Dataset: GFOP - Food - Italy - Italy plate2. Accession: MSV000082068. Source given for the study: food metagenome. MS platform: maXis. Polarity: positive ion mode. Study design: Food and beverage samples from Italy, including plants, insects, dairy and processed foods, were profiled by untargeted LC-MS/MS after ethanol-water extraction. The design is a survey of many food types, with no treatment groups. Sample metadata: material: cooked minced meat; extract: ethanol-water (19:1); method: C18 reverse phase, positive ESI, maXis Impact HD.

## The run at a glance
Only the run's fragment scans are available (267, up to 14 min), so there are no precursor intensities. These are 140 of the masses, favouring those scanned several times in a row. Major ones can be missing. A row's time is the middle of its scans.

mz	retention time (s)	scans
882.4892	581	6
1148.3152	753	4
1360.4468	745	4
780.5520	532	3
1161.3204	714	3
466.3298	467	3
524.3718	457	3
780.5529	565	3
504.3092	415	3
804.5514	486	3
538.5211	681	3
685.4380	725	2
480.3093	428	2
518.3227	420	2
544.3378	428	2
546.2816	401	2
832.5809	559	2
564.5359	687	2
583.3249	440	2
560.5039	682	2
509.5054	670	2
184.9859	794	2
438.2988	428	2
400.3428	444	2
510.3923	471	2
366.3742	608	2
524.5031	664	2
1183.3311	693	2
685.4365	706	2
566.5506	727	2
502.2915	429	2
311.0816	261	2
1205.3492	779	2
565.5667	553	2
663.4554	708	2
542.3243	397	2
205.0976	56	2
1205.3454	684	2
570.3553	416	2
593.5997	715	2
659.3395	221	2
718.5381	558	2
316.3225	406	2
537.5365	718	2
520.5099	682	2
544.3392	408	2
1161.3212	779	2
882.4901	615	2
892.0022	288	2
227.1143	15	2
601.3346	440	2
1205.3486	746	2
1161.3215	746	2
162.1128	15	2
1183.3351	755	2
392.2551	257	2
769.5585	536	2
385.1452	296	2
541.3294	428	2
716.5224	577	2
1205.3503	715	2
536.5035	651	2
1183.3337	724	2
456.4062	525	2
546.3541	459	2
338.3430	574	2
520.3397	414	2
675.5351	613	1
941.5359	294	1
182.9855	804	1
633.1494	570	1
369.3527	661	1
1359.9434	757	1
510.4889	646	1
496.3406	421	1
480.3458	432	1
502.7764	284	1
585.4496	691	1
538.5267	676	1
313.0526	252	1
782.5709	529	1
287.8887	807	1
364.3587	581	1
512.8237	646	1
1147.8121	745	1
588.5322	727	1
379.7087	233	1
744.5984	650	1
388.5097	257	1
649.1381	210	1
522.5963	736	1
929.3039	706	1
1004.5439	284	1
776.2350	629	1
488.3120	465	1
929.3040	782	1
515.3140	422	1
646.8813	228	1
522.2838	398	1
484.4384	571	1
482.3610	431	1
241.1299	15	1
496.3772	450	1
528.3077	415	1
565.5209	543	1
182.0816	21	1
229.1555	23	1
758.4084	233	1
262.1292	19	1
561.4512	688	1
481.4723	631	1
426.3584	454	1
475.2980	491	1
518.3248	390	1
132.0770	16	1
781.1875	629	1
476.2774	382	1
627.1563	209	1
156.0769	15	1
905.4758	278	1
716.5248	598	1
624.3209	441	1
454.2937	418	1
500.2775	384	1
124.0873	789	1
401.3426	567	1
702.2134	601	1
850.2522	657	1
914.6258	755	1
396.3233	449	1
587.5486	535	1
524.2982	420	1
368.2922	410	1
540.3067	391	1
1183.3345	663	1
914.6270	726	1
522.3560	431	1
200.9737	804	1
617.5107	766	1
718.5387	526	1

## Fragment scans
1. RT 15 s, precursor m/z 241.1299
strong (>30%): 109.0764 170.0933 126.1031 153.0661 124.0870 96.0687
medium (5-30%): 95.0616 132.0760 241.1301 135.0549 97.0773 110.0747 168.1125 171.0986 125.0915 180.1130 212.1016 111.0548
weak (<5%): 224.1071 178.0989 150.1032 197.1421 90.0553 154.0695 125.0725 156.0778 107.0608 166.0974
Level 2: Anserine | C10H16N4O3 | [M+H]+ | Cn1cncc1CC(N=C(O)CCN)C(=O)O. Belongs to Organic acids and derivatives / Peptidomimetics.
Fragment ions:
m/z 95.0616 C5H7N2+
m/z 97.0773 C5H9N2+
m/z 107.0608 C6H7N2+
m/z 109.0764 C6H9N2+
m/z 111.0548 C5H7N2O+
m/z 124.0870 C6H10N3+
m/z 126.1031 C6H12N3+
m/z 135.0549 C7H7N2O+
m/z 150.1032 C8H12N3+
m/z 153.0661 C7H9N2O2+
m/z 170.0933 C7H12N3O2+
m/z 180.1130 C9H14N3O+
m/z 241.1301 C10H17N4O3+ precursor

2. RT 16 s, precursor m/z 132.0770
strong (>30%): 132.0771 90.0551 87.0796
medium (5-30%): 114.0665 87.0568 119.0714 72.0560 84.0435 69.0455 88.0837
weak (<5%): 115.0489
[M+H]+ of Creatine (C4H9N3O2); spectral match. CN(CC(=O)O)C(=N)N. Compound class: Organic acids and derivatives > Carboxylic acids and derivatives.
Fragment ions:
m/z 69.0455 C3H5N2+
m/z 90.0551 C3H8NO2+
m/z 114.0665 C4H8N3O+
m/z 132.0771 C4H10N3O2+ precursor

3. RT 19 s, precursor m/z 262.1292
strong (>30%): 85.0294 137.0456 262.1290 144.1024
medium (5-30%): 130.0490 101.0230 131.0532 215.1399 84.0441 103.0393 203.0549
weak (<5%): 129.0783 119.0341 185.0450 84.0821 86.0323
Lipid: CAR 4:1;O2 (C11H19NO6, [M+H]+).
Fragment ions:
m/z 84.0441 C4H6NO+
m/z 85.0294 C4H5O2+
m/z 101.0230 C4H5O3+
m/z 103.0393 C4H7O3+
m/z 137.0456 C4H9O5+
m/z 144.1024 C7H14NO2+
m/z 203.0549 C8H11O6+
m/z 262.1290 C11H20NO6+ precursor

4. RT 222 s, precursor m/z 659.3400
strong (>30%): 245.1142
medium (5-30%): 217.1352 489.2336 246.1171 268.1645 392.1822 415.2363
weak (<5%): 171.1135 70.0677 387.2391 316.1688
Likely CC(NC(=O)C(N)C(C)C)C(=O)N1CCCC1C(=O)NC(Cc1ccccc1)C(=O)N1CCCC1C(=O)NC(CCC(=O)O)C(=O)O or a close isomer (C32H46N6O9, [M+H]+). Likely class: Carboxylic acids and derivatives.
Fragment ions:
m/z 171.1135 C8H15N2O2+
m/z 245.1142 C10H17N2O5+
m/z 392.1822 C19H26N3O6+
m/z 489.2336 C19H33N6O9+

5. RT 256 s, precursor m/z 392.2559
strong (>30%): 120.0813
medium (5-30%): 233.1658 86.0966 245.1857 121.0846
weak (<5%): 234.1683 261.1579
Tentatively Phe-Leu-Leu, CC(C)CC(NC(=O)C(CC(C)C)NC(=O)C(N)Cc1ccccc1)C(=O)O or a related isomer (C21H33N3O4, [M+H]+). Likely class: Polypeptides.
Fragment ions:
m/z 86.0966 C5H12N+
m/z 120.0813 C8H10N+
m/z 233.1658 C14H21N2O+
Ranked candidates for C21H33N3O4 [M+H]+:
0.34 Phe-Leu-Leu, CC(C)CC(NC(=O)C(CC(C)C)NC(=O)C(N)Cc1ccccc1)C(=O)O
0.14 Phe-Leu-Ile, CCC(C)C(NC(=O)C(CC(C)C)NC(=O)C(N)Cc1ccccc1)C(=O)O
0.08 Phe-Ile-Leu, CCC(C)C(NC(=O)C(N)Cc1ccccc1)C(=O)NC(CC(C)C)C(=O)O
0.05 Phe-Ile-Ile, CCC(C)C(NC(=O)C(NC(=O)C(N)Cc1ccccc1)C(C)CC)C(=O)O
0.39 not listed

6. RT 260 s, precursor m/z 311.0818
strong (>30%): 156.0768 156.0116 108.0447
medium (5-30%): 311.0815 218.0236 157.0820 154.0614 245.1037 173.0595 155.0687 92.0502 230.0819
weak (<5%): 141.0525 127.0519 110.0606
[M+H]+ of C12H14N4O4S, probably Sulfadimethoxine, COc1cc(NS(=O)(=O)c2ccc(N)cc2)nc(OC)n1. Likely class: Benzene and substituted derivatives.
Fragment ions:
m/z 92.0502 C6H6N+
m/z 108.0447 C6H6NO+
m/z 154.0614 C6H8N3O2+
m/z 156.0116 C6H6NO2S+
m/z 156.0768 C6H10N3O2+
m/z 218.0236 C6H8N3O4S+
m/z 245.1037 C12H13N4O2+
m/z 311.0815 C12H15N4O4S+ precursor
Ranked candidates for C12H14N4O4S [M+H]+:
0.79 Sulfadimethoxine, COc1cc(NS(=O)(=O)c2ccc(N)cc2)nc(OC)n1
0.09 sulphamoprine, COc1cc(OC)nc(NS(=O)(=O)c2ccc(N)cc2)n1
0.05 Sulfadoxine, COc1ncnc(NS(=O)(=O)c2ccc(N)cc2)c1OC
0.07 not listed

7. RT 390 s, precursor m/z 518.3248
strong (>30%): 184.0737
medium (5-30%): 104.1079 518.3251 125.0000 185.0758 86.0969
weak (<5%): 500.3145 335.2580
lysophosphatidylcholine; LPC 18:3; C26H48NO7P; [M+H]+. The chain is known only by its carbons and double bonds.
Fragment ions:
m/z 86.0969 C5H12N+
m/z 104.1079 C5H14NO+
m/z 125.0000 C2H6O4P+
m/z 184.0737 C5H15NO4P+
m/z 518.3251 C26H49NO7P+ precursor

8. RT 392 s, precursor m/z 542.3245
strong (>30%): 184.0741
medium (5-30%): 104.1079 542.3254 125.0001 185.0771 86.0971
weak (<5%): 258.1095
LPC 20:5, C28H48NO7P, [M+H]+; lysophosphatidylcholine by its class-specific fragments.
Fragment ions:
m/z 86.0971 C5H12N+
m/z 104.1079 C5H14NO+
m/z 125.0001 C2H6O4P+
m/z 184.0741 C5H15NO4P+
m/z 542.3254 C28H49NO7P+ precursor

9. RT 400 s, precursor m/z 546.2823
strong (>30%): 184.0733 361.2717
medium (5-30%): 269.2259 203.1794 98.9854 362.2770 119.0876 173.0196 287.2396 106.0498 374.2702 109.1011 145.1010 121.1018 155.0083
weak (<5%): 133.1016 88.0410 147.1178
Tentatively the lipid LPS 20:4 (C26H44NO9P, [M+H]+).
Fragment ions:
m/z 98.9854 H4O4P+
m/z 106.0498 C3H8NO3+
m/z 109.1011 C8H13+
m/z 121.1018 C9H13+
m/z 133.1016 C10H13+
m/z 145.1010 C11H13+
m/z 147.1178 C11H15+
m/z 184.0733 C5H15NO4P+
m/z 203.1794 C15H23+
m/z 374.2702 C23H36NO3+

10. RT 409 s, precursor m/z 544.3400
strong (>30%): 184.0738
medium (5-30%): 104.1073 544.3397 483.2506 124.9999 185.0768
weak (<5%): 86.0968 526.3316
Probably LPC 20:4, C28H50NO7P, as [M+H]+.
Fragment ions:
m/z 86.0968 C5H12N+
m/z 104.1073 C5H14NO+
m/z 124.9999 C2H6O4P+
m/z 184.0738 C5H15NO4P+
m/z 544.3397 C28H51NO7P+ precursor

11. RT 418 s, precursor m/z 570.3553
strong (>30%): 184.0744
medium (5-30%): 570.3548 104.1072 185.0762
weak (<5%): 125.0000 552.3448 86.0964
Fragments are those of a lysophosphatidylcholine. Mass fits LPC 22:5, C30H52NO7P, as [M+H]+.
Fragment ions:
m/z 104.1072 C5H14NO+
m/z 125.0000 C2H6O4P+
m/z 184.0744 C5H15NO4P+
m/z 570.3548 C30H53NO7P+ precursor

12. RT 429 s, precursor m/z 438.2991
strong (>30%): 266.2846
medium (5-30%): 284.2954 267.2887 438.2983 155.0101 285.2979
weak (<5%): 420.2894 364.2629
C21H44NO6P, seen as [M+H]+: LPE O-16:1. (ether lysophosphatidylethanolamine).
Fragment ions:
m/z 155.0101 C3H8O5P+
m/z 266.2846 C18H36N+
m/z 284.2954 C18H38NO+
m/z 364.2629 C18H39NO4P+
m/z 420.2894 C21H43NO5P+
m/z 438.2983 C21H45NO6P+ precursor

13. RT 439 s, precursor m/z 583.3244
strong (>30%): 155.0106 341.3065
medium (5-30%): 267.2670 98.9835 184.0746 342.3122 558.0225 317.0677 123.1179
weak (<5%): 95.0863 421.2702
Probably LPI 18:0, C27H53O12P, as [M+H-H2O]+.
Fragment ions:
m/z 98.9835 H4O4P+
m/z 123.1179 C9H15+
m/z 155.0106 C3H8O5P+
m/z 341.3065 C21H41O3+

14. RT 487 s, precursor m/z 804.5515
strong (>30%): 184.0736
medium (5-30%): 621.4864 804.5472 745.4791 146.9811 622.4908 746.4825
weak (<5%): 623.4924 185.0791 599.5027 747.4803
[M+H]+ of PC 38:7, C46H78NO8P.
Fragment ions:
m/z 184.0736 C5H15NO4P+
m/z 621.4864 C34H70O7P+
m/z 804.5472 C46H79NO8P+ precursor

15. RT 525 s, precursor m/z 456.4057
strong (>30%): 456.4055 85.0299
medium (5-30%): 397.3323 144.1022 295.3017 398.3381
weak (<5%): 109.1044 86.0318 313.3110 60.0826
Level 3: CAR 20:0 | C27H53NO4 | [M+H]+.
Fragment ions:
m/z 144.1022 C7H14NO2+
m/z 397.3323 C24H45O4+
m/z 456.4055 C27H54NO4+ precursor

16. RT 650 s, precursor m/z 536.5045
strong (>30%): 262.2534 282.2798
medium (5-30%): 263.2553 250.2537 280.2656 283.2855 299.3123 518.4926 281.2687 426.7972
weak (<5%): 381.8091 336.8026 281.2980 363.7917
Tentatively the lipid Cer 34:2;O2 (C34H65NO3, [M+H]+).
Fragment ions:
m/z 250.2537 C17H32N+
m/z 262.2534 C18H32N+
m/z 282.2798 C18H36NO+

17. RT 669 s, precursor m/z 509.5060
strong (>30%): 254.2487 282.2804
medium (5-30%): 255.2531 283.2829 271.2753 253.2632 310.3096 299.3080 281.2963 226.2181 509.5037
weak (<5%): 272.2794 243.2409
Tentatively N-[2-(tetradecanoylamino)ethyl]hexadecanamide, CCCCCCCCCCCCCCCC(=O)NCCNC(=O)CCCCCCCCCCCCC or a related isomer (C32H64N2O2, [M+H]+). Likely class: Fatty Acyls.
Fragment ions:
m/z 226.2181 C14H28NO+
m/z 254.2487 C16H32NO+
m/z 271.2753 C16H35N2O+
m/z 281.2963 C18H37N2+
m/z 282.2804 C18H36NO+
m/z 509.5037 C32H65N2O2+ precursor

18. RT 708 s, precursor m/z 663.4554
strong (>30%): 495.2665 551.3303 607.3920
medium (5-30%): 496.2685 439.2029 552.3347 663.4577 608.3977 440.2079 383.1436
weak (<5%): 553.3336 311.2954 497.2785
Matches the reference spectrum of Tris(2,4-di-tert-butylphenyl)phosphate. Formula C42H63O4P, ion [M+H]+, structure CC(C)(C)c1ccc(OP(=O)(Oc2ccc(C(C)(C)C)cc2C(C)(C)C)Oc2ccc(C(C)(C)C)cc2C(C)(C)C)c(C(C)(C)C)c1. (Organic phosphoric acids and derivatives).
Fragment ions:
m/z 439.2029 C26H32O4P+
m/z 495.2665 C30H40O4P+
m/z 551.3303 C34H48O4P+
m/z 607.3920 C38H56O4P+
m/z 663.4577 C42H64O4P+ precursor

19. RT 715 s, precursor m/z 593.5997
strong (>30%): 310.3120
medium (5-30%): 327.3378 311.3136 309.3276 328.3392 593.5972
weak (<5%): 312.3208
Likely CCCCCCCCCCCCCCCCCC(=O)NCCNC(=O)CCCCCCCCCCCCCCCCC or a close isomer (C38H76N2O2, [M+H]+). Likely class: Fatty Acyls.
Fragment ions:
m/z 309.3276 C20H41N2+
m/z 310.3120 C20H40NO+
m/z 327.3378 C20H43N2O+
m/z 593.5972 C38H77N2O2+ precursor

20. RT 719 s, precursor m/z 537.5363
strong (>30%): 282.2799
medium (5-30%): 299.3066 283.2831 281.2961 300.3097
Tentatively N-[2-(hexadecanoylamino)ethyl]hexadecanamide, CCCCCCCCCCCCCCCC(=O)NCCNC(=O)CCCCCCCCCCCCCCC or a related isomer (C34H68N2O2, [M+H]+). Likely class: Fatty Acyls.
Fragment ions:
m/z 281.2961 C18H37N2+
m/z 282.2799 C18H36NO+
m/z 299.3066 C18H39N2O+

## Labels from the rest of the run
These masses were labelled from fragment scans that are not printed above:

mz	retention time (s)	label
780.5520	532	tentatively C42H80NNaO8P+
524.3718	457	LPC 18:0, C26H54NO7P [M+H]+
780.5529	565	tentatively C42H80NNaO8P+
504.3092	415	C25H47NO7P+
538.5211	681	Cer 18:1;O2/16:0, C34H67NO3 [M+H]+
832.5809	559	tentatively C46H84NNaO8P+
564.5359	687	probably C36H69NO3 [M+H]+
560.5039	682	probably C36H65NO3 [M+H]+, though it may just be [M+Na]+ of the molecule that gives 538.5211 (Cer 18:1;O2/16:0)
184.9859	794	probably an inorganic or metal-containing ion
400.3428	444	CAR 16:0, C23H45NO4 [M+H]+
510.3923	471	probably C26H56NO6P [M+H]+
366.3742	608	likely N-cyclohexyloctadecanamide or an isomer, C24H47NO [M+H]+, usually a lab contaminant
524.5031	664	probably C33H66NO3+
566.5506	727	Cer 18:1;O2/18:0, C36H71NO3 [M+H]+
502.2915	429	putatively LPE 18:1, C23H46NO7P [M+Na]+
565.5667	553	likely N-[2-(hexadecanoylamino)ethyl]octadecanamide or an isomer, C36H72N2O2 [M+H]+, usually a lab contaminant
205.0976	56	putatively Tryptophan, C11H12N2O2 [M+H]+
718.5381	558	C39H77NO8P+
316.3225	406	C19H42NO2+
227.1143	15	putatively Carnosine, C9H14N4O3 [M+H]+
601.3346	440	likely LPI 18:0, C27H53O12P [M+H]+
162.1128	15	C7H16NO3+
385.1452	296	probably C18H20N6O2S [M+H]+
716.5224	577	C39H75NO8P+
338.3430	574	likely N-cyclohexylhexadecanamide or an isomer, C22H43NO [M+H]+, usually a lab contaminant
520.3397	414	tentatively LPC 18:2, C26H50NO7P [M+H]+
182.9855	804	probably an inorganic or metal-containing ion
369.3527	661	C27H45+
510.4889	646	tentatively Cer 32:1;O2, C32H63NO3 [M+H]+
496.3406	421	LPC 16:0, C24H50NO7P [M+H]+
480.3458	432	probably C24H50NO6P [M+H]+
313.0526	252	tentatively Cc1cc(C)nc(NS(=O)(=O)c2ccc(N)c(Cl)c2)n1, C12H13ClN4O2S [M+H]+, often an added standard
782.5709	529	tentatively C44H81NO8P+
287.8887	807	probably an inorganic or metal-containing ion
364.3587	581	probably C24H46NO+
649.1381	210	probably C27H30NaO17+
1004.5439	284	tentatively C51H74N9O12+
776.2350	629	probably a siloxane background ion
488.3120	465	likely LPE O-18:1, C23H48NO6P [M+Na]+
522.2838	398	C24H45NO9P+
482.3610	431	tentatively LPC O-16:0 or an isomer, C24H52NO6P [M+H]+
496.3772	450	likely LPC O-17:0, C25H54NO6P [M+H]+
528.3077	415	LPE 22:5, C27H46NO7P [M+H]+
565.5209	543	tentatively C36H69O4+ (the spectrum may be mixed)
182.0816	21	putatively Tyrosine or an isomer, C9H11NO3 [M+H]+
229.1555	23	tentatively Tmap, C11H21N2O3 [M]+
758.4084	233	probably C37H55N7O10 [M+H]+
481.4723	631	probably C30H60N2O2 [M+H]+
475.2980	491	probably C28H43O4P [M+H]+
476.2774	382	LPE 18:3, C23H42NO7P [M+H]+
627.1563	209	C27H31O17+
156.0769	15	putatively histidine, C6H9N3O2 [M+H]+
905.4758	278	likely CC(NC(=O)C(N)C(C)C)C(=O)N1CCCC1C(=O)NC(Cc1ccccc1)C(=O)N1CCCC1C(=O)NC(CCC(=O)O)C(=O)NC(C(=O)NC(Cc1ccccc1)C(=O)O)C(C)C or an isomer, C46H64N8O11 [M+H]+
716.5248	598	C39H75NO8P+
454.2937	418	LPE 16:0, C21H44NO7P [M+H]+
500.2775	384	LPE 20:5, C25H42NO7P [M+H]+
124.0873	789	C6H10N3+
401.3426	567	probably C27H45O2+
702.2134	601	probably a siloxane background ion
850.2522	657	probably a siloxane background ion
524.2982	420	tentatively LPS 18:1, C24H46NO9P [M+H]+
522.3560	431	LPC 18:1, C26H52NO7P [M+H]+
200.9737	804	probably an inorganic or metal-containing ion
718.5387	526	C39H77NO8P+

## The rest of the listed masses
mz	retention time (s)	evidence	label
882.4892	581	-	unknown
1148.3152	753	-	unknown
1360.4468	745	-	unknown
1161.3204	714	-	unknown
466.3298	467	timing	probably [M+H]+ of the molecule that gives 488.3120 (likely LPE O-18:1)
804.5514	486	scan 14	PC 38:7, C46H78NO8P [M+H]+
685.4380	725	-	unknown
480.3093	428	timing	probably [M+H]+ of the molecule that gives 502.2915 (putatively LPE 18:1)
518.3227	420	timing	probably [M+Na]+ of the molecule that gives 496.3406 (LPC 16:0)
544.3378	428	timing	probably [M+Na]+ of the molecule that gives 522.3560 (LPC 18:1)
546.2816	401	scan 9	tentatively LPS 20:4, C26H44NO9P [M+H]+
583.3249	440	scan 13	likely LPI 18:0, C27H53O12P [M+H-H2O]+
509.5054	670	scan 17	tentatively N-[2-(tetradecanoylamino)ethyl]hexadecanamide or an isomer, C32H64N2O2 [M+H]+, usually a lab contaminant
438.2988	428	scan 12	putatively LPE O-16:1, C21H44NO6P [M+H]+
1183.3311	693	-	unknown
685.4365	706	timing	probably [M+Na]+ of the molecule that gives 663.4554 (putatively Tris(2,4-di-tert-butylphenyl)phosphate), usually a lab contaminant
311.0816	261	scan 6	likely Sulfadimethoxine, C12H14N4O4S [M+H]+, often an added standard
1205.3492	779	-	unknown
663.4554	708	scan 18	putatively Tris(2,4-di-tert-butylphenyl)phosphate, C42H63O4P [M+H]+, usually a lab contaminant
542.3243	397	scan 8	LPC 20:5, C28H48NO7P [M+H]+
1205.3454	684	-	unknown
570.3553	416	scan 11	LPC 22:5, C30H52NO7P [M+H]+
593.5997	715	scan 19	likely CCCCCCCCCCCCCCCCCC(=O)NCCNC(=O)CCCCCCCCCCCCCCCCC or an isomer, C38H76N2O2 [M+H]+, usually a lab contaminant
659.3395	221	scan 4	likely CC(NC(=O)C(N)C(C)C)C(=O)N1CCCC1C(=O)NC(Cc1ccccc1)C(=O)N1CCCC1C(=O)NC(CCC(=O)O)C(=O)O or an isomer, C32H46N6O9 [M+H]+
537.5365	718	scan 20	tentatively N-[2-(hexadecanoylamino)ethyl]hexadecanamide or an isomer, C34H68N2O2 [M+H]+, usually a lab contaminant
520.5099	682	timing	probably [M+H-H2O]+ of the molecule that gives 538.5211 (Cer 18:1;O2/16:0)
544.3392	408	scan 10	likely LPC 20:4, C28H50NO7P [M+H]+
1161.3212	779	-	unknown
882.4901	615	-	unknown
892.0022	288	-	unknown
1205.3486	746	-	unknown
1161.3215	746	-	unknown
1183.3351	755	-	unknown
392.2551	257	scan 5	tentatively Phe-Leu-Leu or an isomer, C21H33N3O4 [M+H]+
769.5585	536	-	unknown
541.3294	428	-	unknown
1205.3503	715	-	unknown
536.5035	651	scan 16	tentatively Cer 34:2;O2, C34H65NO3 [M+H]+
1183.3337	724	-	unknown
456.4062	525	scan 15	CAR 20:0, C27H53NO4 [M+H]+
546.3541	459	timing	probably [M+Na]+ of the molecule that gives 524.3718 (LPC 18:0)
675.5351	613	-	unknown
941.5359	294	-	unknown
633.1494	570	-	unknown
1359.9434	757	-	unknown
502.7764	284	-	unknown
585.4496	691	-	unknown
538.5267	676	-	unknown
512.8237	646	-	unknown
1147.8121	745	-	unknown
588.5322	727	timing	probably [M+Na]+ of the molecule that gives 566.5506 (Cer 18:1;O2/18:0)
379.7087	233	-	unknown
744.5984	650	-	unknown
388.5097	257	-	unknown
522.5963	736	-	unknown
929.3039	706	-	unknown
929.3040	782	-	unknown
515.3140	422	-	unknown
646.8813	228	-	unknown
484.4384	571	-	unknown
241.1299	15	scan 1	putatively Anserine, C10H16N4O3 [M+H]+
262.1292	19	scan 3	CAR 4:1;O2, C11H19NO6 [M+H]+
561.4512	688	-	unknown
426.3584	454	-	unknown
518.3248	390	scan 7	LPC 18:3, C26H48NO7P [M+H]+
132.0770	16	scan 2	putatively Creatine, C4H9N3O2 [M+H]+
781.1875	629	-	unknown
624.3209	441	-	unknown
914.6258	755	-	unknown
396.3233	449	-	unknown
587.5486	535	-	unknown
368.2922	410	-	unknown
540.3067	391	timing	probably [M+Na]+ of the molecule that gives 518.3248 (LPC 18:3)
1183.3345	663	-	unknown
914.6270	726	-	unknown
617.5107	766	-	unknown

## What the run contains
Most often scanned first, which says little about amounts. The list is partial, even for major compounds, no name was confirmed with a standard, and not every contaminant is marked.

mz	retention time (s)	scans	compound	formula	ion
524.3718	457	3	LPC 18:0	C26H54NO7P	[M+H]+
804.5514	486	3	PC 38:7	C46H78NO8P	[M+H]+
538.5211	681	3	Cer 18:1;O2/16:0	C34H67NO3	[M+H]+
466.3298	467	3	likely LPE O-18:1	C23H48NO6P	probably [M+H]+
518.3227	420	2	LPC 16:0	C24H50NO7P	probably [M+Na]+
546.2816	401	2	tentatively LPS 20:4	C26H44NO9P	[M+H]+
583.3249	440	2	likely LPI 18:0	C27H53O12P	[M+H-H2O]+
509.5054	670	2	tentatively N-[2-(tetradecanoylamino)ethyl]hexadecanamide or an isomer, usually a lab contaminant	C32H64N2O2	[M+H]+
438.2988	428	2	putatively LPE O-16:1	C21H44NO6P	[M+H]+
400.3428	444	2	CAR 16:0	C23H45NO4	[M+H]+
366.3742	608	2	likely N-cyclohexyloctadecanamide or an isomer, usually a lab contaminant	C24H47NO	[M+H]+
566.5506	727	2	Cer 18:1;O2/18:0	C36H71NO3	[M+H]+
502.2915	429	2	putatively LPE 18:1	C23H46NO7P	[M+Na]+
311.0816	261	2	likely Sulfadimethoxine, often an added standard	C12H14N4O4S	[M+H]+
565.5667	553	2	likely N-[2-(hexadecanoylamino)ethyl]octadecanamide or an isomer, usually a lab contaminant	C36H72N2O2	[M+H]+
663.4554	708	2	putatively Tris(2,4-di-tert-butylphenyl)phosphate, usually a lab contaminant	C42H63O4P	[M+H]+
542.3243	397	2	LPC 20:5	C28H48NO7P	[M+H]+
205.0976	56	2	putatively Tryptophan	C11H12N2O2	[M+H]+
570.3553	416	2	LPC 22:5	C30H52NO7P	[M+H]+
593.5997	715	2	likely CCCCCCCCCCCCCCCCCC(=O)NCCNC(=O)CCCCCCCCCCCCCCCCC or an isomer, usually a lab contaminant	C38H76N2O2	[M+H]+
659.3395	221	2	likely CC(NC(=O)C(N)C(C)C)C(=O)N1CCCC1C(=O)NC(Cc1ccccc1)C(=O)N1CCCC1C(=O)NC(CCC(=O)O)C(=O)O or an isomer	C32H46N6O9	[M+H]+
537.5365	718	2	tentatively N-[2-(hexadecanoylamino)ethyl]hexadecanamide or an isomer, usually a lab contaminant	C34H68N2O2	[M+H]+
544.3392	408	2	likely LPC 20:4	C28H50NO7P	[M+H]+
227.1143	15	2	putatively Carnosine	C9H14N4O3	[M+H]+
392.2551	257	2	tentatively Phe-Leu-Leu or an isomer	C21H33N3O4	[M+H]+
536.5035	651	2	tentatively Cer 34:2;O2	C34H65NO3	[M+H]+
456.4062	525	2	CAR 20:0	C27H53NO4	[M+H]+
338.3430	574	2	likely N-cyclohexylhexadecanamide or an isomer, usually a lab contaminant	C22H43NO	[M+H]+
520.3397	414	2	tentatively LPC 18:2	C26H50NO7P	[M+H]+
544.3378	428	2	LPC 18:1	C26H52NO7P	probably [M+Na]+
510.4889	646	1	tentatively Cer 32:1;O2	C32H63NO3	[M+H]+
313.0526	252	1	tentatively Cc1cc(C)nc(NS(=O)(=O)c2ccc(N)c(Cl)c2)n1, often an added standard	C12H13ClN4O2S	[M+H]+
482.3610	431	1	tentatively LPC O-16:0 or an isomer	C24H52NO6P	[M+H]+
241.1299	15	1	putatively Anserine	C10H16N4O3	[M+H]+
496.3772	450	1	likely LPC O-17:0	C25H54NO6P	[M+H]+
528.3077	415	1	LPE 22:5	C27H46NO7P	[M+H]+
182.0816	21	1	putatively Tyrosine or an isomer	C9H11NO3	[M+H]+
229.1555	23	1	tentatively Tmap	C11H21N2O3	[M]+
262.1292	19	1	CAR 4:1;O2	C11H19NO6	[M+H]+
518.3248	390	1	LPC 18:3	C26H48NO7P	[M+H]+
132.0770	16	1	putatively Creatine	C4H9N3O2	[M+H]+
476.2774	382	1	LPE 18:3	C23H42NO7P	[M+H]+
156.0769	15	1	putatively histidine	C6H9N3O2	[M+H]+
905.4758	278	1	likely CC(NC(=O)C(N)C(C)C)C(=O)N1CCCC1C(=O)NC(Cc1ccccc1)C(=O)N1CCCC1C(=O)NC(CCC(=O)O)C(=O)NC(C(=O)NC(Cc1ccccc1)C(=O)O)C(C)C or an isomer	C46H64N8O11	[M+H]+
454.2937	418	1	LPE 16:0	C21H44NO7P	[M+H]+
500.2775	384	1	LPE 20:5	C25H42NO7P	[M+H]+
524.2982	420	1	tentatively LPS 18:1	C24H46NO9P	[M+H]+